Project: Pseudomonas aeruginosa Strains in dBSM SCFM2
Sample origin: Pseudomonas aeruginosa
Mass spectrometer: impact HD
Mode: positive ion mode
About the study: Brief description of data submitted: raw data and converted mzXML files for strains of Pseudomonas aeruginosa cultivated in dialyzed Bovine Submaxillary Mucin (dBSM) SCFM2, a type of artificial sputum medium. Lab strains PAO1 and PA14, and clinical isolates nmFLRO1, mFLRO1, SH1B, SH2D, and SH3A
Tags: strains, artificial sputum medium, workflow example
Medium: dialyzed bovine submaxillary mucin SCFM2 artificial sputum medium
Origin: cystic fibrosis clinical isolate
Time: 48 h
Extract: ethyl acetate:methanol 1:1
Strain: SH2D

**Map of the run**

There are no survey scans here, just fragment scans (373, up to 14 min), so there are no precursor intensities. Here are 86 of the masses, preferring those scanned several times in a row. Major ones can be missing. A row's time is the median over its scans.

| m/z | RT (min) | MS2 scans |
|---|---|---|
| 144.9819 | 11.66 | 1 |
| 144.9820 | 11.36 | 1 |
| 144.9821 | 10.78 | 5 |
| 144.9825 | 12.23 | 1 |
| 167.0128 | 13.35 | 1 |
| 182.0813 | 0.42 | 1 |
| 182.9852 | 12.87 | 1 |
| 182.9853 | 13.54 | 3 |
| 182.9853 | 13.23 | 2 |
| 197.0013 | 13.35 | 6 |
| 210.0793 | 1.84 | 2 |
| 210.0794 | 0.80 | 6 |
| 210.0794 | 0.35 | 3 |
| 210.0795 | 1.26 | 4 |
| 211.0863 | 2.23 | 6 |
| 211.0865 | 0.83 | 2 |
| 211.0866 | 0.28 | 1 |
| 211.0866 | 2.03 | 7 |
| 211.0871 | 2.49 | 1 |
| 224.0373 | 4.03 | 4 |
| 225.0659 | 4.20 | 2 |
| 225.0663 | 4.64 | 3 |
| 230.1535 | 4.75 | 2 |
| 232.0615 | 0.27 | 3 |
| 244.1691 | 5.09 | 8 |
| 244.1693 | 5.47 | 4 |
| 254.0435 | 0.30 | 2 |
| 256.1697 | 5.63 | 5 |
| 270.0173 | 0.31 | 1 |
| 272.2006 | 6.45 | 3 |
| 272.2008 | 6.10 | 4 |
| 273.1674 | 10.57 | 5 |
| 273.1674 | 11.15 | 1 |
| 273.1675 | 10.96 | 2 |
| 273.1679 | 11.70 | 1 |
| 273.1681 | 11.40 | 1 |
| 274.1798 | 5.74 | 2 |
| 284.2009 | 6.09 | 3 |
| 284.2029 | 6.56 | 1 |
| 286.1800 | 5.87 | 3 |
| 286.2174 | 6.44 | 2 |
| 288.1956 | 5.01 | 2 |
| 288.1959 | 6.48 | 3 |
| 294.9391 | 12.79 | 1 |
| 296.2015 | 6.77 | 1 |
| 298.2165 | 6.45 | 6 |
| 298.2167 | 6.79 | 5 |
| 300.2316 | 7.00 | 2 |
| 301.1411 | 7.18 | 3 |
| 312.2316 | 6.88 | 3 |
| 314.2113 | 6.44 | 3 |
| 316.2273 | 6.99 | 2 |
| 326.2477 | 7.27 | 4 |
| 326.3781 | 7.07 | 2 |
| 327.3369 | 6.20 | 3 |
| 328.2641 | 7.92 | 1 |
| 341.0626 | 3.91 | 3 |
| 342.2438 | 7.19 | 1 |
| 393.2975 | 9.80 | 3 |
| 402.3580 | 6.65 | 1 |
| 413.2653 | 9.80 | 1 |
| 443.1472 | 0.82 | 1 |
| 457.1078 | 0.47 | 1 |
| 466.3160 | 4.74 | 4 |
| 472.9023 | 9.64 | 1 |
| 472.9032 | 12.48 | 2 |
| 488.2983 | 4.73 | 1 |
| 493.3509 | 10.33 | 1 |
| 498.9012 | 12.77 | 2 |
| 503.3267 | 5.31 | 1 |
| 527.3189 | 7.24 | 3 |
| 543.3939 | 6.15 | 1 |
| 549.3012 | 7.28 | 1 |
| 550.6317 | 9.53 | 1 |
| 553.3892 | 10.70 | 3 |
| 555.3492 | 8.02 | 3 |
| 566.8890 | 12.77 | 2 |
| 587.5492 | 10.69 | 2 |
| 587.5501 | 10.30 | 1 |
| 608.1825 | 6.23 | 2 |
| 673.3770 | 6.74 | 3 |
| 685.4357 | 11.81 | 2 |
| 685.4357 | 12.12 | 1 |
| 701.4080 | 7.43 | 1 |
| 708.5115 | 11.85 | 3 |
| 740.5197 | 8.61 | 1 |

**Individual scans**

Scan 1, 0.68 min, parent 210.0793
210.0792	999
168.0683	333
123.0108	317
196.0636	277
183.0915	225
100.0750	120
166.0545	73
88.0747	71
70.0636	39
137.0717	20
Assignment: Fragments: 168.0683 C5H14NO3S+, 123.0108 C3H7O3S+. 3[N-Morpholino]propane sulfonic acid, O=S(=O)(O)CCCN1CCOCC1; C7H15NO4S, [M+H]+. No standard was run. Estimated probability 0.98. Class: Oxazinanes.
Candidates for C7H15NO4S [M+H]+, with the chance of each: 3[N-Morpholino]propane sulfonic acid, O=S(=O)(O)CCCN1CCOCC1, p=98%; something else, p=2%

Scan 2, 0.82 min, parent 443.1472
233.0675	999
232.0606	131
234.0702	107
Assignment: [2M+Na]+ of C13H10N2O, probably Pyocyanin, C[n+]1c2ccccc2nc2c([O-])cccc21. Estimated probability 0.84. Class: Diazanaphthalenes. This ion alone may not settle the call.

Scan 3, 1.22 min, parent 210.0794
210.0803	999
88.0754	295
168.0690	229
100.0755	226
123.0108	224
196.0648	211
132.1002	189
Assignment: Fragments: 168.0690 C5H14NO3S+, 100.0755 C5H10NO+, 88.0754 C4H10NO+. 3[N-Morpholino]propane sulfonic acid, O=S(=O)(O)CCCN1CCOCC1; C7H15NO4S, [M+H]+. No standard was run. Estimated probability 0.94. Class: Oxazinanes.
Candidates for C7H15NO4S [M+H]+, with the chance of each: 3[N-Morpholino]propane sulfonic acid, O=S(=O)(O)CCCN1CCOCC1, p=94%; something else, p=6%

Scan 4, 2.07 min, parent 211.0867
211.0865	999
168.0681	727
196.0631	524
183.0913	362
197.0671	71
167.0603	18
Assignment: Assigned ions: 183.0913 C12H11N2+, 167.0603 C11H7N2+. Level 2: Pyocyanin | C13H10N2O | [M+H]+ | n1(C)c2cccc(=O)c-2nc2ccccc21. Belongs to Organoheterocyclic compounds / Diazanaphthalenes.

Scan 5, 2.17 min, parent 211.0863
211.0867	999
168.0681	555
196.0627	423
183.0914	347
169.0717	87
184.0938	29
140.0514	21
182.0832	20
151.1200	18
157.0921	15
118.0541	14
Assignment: C13H10N2O, seen as [M+H]+. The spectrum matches Pyocyanin, Cn1c2cccc(=O)c-2nc2ccccc21 (MSI level 2). Belongs to Organoheterocyclic compounds > Diazanaphthalenes.

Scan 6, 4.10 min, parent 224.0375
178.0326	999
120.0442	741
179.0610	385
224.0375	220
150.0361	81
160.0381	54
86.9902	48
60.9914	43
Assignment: Losses from the precursor: CH2O2 to 178.0326. Fragment formulas: 178.0326 C9H8NOS+, 160.0381 C9H6NO2+, 150.0361 C8H8NS+, 120.0442 C7H6NO+, 86.9902 C3H3OS+, 60.9914 CHO3+. [M+H]+ of C10H9NO3S, probably Dihydroaeruginoic acid, O=C(O)C1CSC(c2ccccc2O)=N1. Estimated probability 0.89. Class: Carboxylic acids and derivatives.
Candidates for C10H9NO3S [M+H]+, with the chance of each: Dihydroaeruginoic acid, O=C(O)C1CSC(c2ccccc2O)=N1, p=89%; something else, p=11%

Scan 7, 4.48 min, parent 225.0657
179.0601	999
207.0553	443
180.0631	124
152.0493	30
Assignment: Fragment formulas: 207.0553 C13H7N2O+, 179.0601 C12H7N2+. phenazine-1-carboxylic acid, O=C(O)c1cccc2nc3ccccc3nc12; C13H8N2O2, [M+H]+. No standard was run. Estimated probability 0.96. Class: Diazanaphthalenes.
Candidates for C13H8N2O2 [M+H]+, with the chance of each: phenazine-1-carboxylic acid, O=C(O)c1cccc2nc3ccccc3nc12, p=96%; something else, p=4%

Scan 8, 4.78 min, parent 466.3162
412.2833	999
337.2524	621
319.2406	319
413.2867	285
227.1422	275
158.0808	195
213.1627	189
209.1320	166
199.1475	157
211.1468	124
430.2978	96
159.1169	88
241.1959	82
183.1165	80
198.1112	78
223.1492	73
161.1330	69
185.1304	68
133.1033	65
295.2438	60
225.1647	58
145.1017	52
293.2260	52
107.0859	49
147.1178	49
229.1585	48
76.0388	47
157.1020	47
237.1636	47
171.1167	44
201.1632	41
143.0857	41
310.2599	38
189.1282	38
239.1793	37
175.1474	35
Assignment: Fragments: 412.2833 C26H38NO3+, 337.2524 C24H33O+, 319.2406 C24H31+. Level 2: glycocholic acid | C26H43NO6 | [M+H]+ | C12CC(O)C3(C)C(C(C)CCC(=O)NCC(=O)O)CCC3C1C(O)CC1CC(O)CCC12C. Belongs to Lipids and lipid-like molecules > Steroids and steroid derivatives.

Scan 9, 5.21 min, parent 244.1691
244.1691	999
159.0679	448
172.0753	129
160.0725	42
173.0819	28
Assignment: HHQ, CCCCCCCc1cc(=O)c2ccccc2[nH]1; C16H21NO, [M+H]+. No standard was run. Estimated probability 1.00. Class: Quinolines and derivatives.
Candidates for C16H21NO [M+H]+, with the chance of each: HHQ, CCCCCCCc1cc(=O)c2ccccc2[nH]1, p=100%; something else, p=0%

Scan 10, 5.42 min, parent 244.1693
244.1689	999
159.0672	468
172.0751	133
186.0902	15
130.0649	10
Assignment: Assigned ions: 186.0902 C12H12NO+, 172.0751 C11H10NO+, 130.0649 C9H8N+. Putatively HHQ (C16H21NO, [M+H]+): CCCCCCCc1cc(=O)c2ccccc2[nH]1 Isomers are not excluded. Belongs to Quinolines and derivatives.

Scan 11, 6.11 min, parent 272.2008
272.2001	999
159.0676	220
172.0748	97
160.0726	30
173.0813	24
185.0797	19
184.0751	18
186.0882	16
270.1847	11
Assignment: Likely 2-Nonylquinolin-4(1h)-One, CCCCCCCCCc1cc(=O)c2ccccc2[nH]1 or a close isomer (C18H25NO, [M+H]+). Estimated probability 0.83. Class: Quinolines and derivatives.
Candidates for C18H25NO [M+H]+, with the chance of each: 2-Nonylquinolin-4(1h)-One, CCCCCCCCCc1cc(=O)c2ccccc2[nH]1, p=33%; 3-methyl-2-octyl-1H-quinolin-4-one, CCCCCCCCc1[nH]c2ccccc2c(=O)c1C, p=4%; something else, p=63%

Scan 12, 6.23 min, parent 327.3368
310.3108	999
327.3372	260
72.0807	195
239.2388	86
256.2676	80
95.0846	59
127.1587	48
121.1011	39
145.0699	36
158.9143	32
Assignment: Neutral losses: H3N (ammonia) to 310.3108. Neutral formula C20H42N2O ([M+H]+); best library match palmitoylputrescine, SMILES CCCCCCCCCCCCCCCC(=O)NCCCCN. Branching and double-bond position are not determined by this spectrum. (Lipids and lipid-like molecules / Fatty Acyls)

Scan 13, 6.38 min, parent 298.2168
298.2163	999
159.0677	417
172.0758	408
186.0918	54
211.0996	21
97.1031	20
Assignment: Fragments: 186.0918 C12H12NO+, 172.0758 C11H10NO+. C20H28NO+; most likely C20H27NO as [M+H]+. No structure assigned. Estimated probability 0.95. Class: Quinolines and derivatives.
Candidates for C20H27NO [M+H]+, with the chance of each: 2-[(Z)-undec-4-enyl]-1H-quinolin-4-one, CCCCCCC=CCCCc1cc(=O)c2ccccc2[nH]1, p=19%; something else, p=81%

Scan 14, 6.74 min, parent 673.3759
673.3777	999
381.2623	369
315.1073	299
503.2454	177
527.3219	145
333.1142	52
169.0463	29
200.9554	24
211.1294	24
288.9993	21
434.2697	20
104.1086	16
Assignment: Fragment formulas: 381.2623 C22H37O5+, 315.1073 C14H19O8+. Tentatively Rha-Rha-C10-C10, CCCCCCCC(CC(=O)O)OC(=O)CC(CCCCCCC)OC1OC(C)C(O)C(O)C1OC1OC(C)C(O)C(O)C1O or a related isomer (C32H58O13, [M+Na]+). Estimated probability 0.65. Class: Fatty Acyls.

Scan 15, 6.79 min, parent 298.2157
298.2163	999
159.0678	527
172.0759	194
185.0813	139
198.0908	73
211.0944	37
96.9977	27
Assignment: Fragment formulas: 198.0908 C13H12NO+, 172.0759 C11H10NO+. C20H28NO+; most likely C20H27NO as [M+H]+. No structure assigned. Estimated probability 0.95. Class: Quinolines and derivatives.
Candidates for C20H27NO [M+H]+, with the chance of each: 2-[(E)-undec-1-enyl]-1H-quinolin-4-one, CCCCCCCCCC=Cc1cc(O)c2ccccc2n1, p=14%; something else, p=86%

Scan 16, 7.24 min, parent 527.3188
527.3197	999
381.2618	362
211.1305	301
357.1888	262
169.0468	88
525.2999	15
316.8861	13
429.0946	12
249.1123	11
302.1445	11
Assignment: Losses from the precursor: C6H10O4 to 381.2618. Fragments: 357.1888 C16H30NaO7+, 211.1305 C10H20NaO3+, 169.0468 C6H10NaO4+. Likely Rha-C10-C10, CCCCCCCC(CC(=O)O)OC(=O)CC(CCCCCCC)OC1OC(C)C(O)C(O)C1O or a close isomer (C26H48O9, [M+Na]+). Estimated probability 0.79. Class: Fatty Acyls.

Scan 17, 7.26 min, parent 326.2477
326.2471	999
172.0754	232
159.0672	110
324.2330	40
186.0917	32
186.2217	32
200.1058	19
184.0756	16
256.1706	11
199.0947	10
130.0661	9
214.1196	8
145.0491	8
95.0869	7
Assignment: Fragments: 200.1058 C13H14NO+, 186.0917 C12H12NO+, 184.0756 C12H10NO+, 172.0754 C11H10NO+. C22H32NO+; most likely C22H31NO as [M+H]+. No structure assigned. Estimated probability 0.94. Class: Quinolines and derivatives.

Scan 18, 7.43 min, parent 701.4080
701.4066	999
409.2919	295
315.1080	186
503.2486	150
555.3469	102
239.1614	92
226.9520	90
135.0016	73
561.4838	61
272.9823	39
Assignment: Assigned ions: 503.2486 C24H39O11+, 409.2919 C22H42NaO5+, 315.1080 C14H19O8+. Tentatively CCCCCCCCCC(CC(=O)O)OC(=O)CC(CCCCCCC)OC1OC(C)C(O)C(O)C1OC1OC(C)C(O)C(O)C1O or a related isomer (C34H62O13, [M+Na]+). Estimated probability 0.52. Class: Fatty Acyls.
Candidates for C34H62O13 [M+Na]+, with the chance of each: CCCCCCCCCC(CC(=O)O)OC(=O)CC(CCCCCCC)OC1OC(C)C(O)C(O)C1OC1OC(C)C(O)C(O)C1O, p=38%; something else, p=62%

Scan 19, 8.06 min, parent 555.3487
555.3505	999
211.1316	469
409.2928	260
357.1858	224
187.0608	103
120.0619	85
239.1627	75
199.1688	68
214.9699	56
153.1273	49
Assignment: Fragments: 211.1316 C12H19O3+, 199.1688 C12H23O2+, 187.0608 C8H11O5+, 153.1273 C10H17O+. Tentatively CCCCCCCCCC(CC(=O)O)OC(=O)CC(CCCCCCC)OC1OC(C)C(O)C(O)C1O or a related isomer (C28H52O9, [M+Na]+). Estimated probability 0.52. Class: Fatty Acyls.
Candidates for C28H52O9 [M+Na]+, with the chance of each: CCCCCCCCCC(CC(=O)O)OC(=O)CC(CCCCCCC)OC1OC(C)C(O)C(O)C1O, p=35%; CCCCCCCCCC(CC(=O)OC(CCCCCCC)CC(=O)O)OC1OC(C)C(O)C(O)C1O, p=5%; something else, p=60%

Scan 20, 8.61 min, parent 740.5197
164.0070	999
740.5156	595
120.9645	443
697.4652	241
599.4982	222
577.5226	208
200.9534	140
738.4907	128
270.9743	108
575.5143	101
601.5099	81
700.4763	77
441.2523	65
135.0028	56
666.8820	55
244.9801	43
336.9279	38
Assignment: Losses from the precursor: C2H8NO4P to 599.4982. Likely the lipid PE 34:1 (C39H76NO8P, [M+Na]+). This ion alone may not settle the call. Estimated probability 0.90.

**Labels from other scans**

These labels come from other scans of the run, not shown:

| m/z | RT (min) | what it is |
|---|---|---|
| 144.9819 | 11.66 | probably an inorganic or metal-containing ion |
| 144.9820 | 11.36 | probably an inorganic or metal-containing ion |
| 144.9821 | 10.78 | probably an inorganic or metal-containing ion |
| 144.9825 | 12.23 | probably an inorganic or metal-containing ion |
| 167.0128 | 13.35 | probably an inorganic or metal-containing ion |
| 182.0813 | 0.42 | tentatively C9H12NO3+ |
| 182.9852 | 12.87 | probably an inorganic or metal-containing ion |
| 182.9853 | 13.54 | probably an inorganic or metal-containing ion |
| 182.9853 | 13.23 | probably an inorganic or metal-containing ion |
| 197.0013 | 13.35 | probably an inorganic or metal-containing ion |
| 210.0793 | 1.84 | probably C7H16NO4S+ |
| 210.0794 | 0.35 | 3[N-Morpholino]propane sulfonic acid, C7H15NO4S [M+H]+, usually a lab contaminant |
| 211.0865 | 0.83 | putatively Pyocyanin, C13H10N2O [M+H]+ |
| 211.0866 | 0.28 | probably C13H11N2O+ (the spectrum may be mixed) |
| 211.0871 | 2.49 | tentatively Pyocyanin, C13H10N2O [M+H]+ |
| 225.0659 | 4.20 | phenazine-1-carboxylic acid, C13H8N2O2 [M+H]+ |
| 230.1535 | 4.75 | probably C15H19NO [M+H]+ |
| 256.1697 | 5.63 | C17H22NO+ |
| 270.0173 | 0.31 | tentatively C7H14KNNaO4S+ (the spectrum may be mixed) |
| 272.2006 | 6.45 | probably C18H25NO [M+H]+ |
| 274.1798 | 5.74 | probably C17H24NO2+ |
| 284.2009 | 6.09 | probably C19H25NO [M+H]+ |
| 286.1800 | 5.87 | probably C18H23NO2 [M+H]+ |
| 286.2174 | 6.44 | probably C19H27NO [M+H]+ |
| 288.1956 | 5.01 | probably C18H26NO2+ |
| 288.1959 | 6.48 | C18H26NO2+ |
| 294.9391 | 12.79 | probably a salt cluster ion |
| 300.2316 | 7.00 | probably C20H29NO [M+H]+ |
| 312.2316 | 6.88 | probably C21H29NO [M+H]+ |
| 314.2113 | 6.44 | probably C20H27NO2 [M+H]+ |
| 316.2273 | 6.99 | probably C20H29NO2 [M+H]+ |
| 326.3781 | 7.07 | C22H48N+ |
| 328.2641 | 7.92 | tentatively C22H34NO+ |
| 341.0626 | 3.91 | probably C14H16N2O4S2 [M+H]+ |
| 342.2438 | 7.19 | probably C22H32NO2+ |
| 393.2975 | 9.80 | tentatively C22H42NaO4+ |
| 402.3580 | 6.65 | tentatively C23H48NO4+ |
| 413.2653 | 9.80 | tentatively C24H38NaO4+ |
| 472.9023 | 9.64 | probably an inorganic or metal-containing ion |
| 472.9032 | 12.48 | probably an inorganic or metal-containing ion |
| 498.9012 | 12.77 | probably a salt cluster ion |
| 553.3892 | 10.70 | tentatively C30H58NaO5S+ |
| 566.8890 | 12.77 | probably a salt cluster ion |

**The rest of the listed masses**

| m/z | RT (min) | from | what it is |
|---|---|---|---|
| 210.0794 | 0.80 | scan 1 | 3[N-Morpholino]propane sulfonic acid, C7H15NO4S [M+H]+, usually a lab contaminant |
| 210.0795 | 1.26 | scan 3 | 3[N-Morpholino]propane sulfonic acid, C7H15NO4S [M+H]+, usually a lab contaminant |
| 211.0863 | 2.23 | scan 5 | putatively Pyocyanin, C13H10N2O [M+H]+ |
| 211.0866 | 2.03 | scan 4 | putatively Pyocyanin, C13H10N2O [M+H]+ |
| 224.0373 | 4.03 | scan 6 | likely Dihydroaeruginoic acid, C10H9NO3S [M+H]+ |
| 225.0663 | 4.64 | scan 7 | phenazine-1-carboxylic acid, C13H8N2O2 [M+H]+ |
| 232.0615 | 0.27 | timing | probably [M+Na]+ of the molecule that gives 210.0794 (3[N-Morpholino]propane sulfonic acid), usually a lab contaminant |
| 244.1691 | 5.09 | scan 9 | HHQ, C16H21NO [M+H]+ |
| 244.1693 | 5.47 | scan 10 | putatively HHQ, C16H21NO [M+H]+ |
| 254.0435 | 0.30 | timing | probably [M+2Na-H]+ of the molecule that gives 210.0794 (3[N-Morpholino]propane sulfonic acid), usually a lab contaminant |
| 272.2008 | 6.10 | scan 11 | likely 2-Nonylquinolin-4(1h)-One or an isomer, C18H25NO [M+H]+ |
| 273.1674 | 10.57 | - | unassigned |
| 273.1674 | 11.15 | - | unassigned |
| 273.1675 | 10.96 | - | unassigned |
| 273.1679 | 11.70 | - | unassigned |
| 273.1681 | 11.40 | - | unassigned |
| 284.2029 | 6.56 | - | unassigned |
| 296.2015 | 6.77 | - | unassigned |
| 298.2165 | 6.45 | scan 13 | probably C20H27NO [M+H]+ |
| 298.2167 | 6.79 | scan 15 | probably C20H27NO [M+H]+ |
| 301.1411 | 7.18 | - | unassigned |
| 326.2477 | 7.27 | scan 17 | probably C22H31NO [M+H]+ |
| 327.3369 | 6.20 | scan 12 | putatively palmitoylputrescine or an isomer, C20H42N2O [M+H]+ |
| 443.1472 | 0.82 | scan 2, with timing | probably [2M+Na]+ of the molecule that gives 211.0865 (putatively Pyocyanin) |
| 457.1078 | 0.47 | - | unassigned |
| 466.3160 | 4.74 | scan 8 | putatively glycocholic acid, C26H43NO6 [M+H]+ |
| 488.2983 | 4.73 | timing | probably [M+Na]+ of the molecule that gives 466.3160 (putatively glycocholic acid) |
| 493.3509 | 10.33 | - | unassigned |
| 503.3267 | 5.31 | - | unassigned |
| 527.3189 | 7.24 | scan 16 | likely Rha-C10-C10 or an isomer, C26H48O9 [M+Na]+ |
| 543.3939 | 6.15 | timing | probably [2M+H]+ of the molecule that gives 272.2008 (likely 2-Nonylquinolin-4(1h)-One or an isomer) |
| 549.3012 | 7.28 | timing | probably [M+2Na-H]+ of the molecule that gives 527.3189 (likely Rha-C10-C10 or an isomer) |
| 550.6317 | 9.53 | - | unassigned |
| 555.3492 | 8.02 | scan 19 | tentatively CCCCCCCCCC(CC(=O)O)OC(=O)CC(CCCCCCC)OC1OC(C)C(O)C(O)C1O or an isomer, C28H52O9 [M+Na]+ |
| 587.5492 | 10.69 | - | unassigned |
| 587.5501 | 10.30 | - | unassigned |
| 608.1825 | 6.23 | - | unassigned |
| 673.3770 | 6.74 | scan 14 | tentatively Rha-Rha-C10-C10 or an isomer, C32H58O13 [M+Na]+ |
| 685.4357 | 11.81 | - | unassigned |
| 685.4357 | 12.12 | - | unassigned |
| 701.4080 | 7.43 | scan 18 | tentatively CCCCCCCCCC(CC(=O)O)OC(=O)CC(CCCCCCC)OC1OC(C)C(O)C(O)C1OC1OC(C)C(O)C(O)C1O or an isomer, C34H62O13 [M+Na]+ |
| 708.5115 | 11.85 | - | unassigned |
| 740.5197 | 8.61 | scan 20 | likely PE 34:1, C39H76NO8P [M+Na]+ |

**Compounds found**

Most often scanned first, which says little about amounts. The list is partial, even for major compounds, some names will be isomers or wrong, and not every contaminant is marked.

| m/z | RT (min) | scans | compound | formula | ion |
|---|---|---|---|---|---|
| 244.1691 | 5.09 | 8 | HHQ | C16H21NO | [M+H]+ |
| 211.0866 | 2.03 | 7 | putatively Pyocyanin | C13H10N2O | [M+H]+ |
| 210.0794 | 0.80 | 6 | 3[N-Morpholino]propane sulfonic acid, usually a lab contaminant | C7H15NO4S | [M+H]+ |
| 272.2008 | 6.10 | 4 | likely 2-Nonylquinolin-4(1h)-One or an isomer | C18H25NO | [M+H]+ |
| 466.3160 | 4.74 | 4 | putatively glycocholic acid | C26H43NO6 | [M+H]+ |
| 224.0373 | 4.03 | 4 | likely Dihydroaeruginoic acid | C10H9NO3S | [M+H]+ |
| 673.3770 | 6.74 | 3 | tentatively Rha-Rha-C10-C10 or an isomer | C32H58O13 | [M+Na]+ |
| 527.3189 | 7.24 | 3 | likely Rha-C10-C10 or an isomer | C26H48O9 | [M+Na]+ |
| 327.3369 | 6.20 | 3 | putatively palmitoylputrescine or an isomer | C20H42N2O | [M+H]+ |
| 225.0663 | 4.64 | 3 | phenazine-1-carboxylic acid | C13H8N2O2 | [M+H]+ |
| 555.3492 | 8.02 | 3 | tentatively CCCCCCCCCC(CC(=O)O)OC(=O)CC(CCCCCCC)OC1OC(C)C(O)C(O)C1O or an isomer | C28H52O9 | [M+Na]+ |
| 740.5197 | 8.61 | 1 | likely PE 34:1 | C39H76NO8P | [M+Na]+ |
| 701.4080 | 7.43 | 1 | tentatively CCCCCCCCCC(CC(=O)O)OC(=O)CC(CCCCCCC)OC1OC(C)C(O)C(O)C1OC1OC(C)C(O)C(O)C1O or an isomer | C34H62O13 | [M+Na]+ |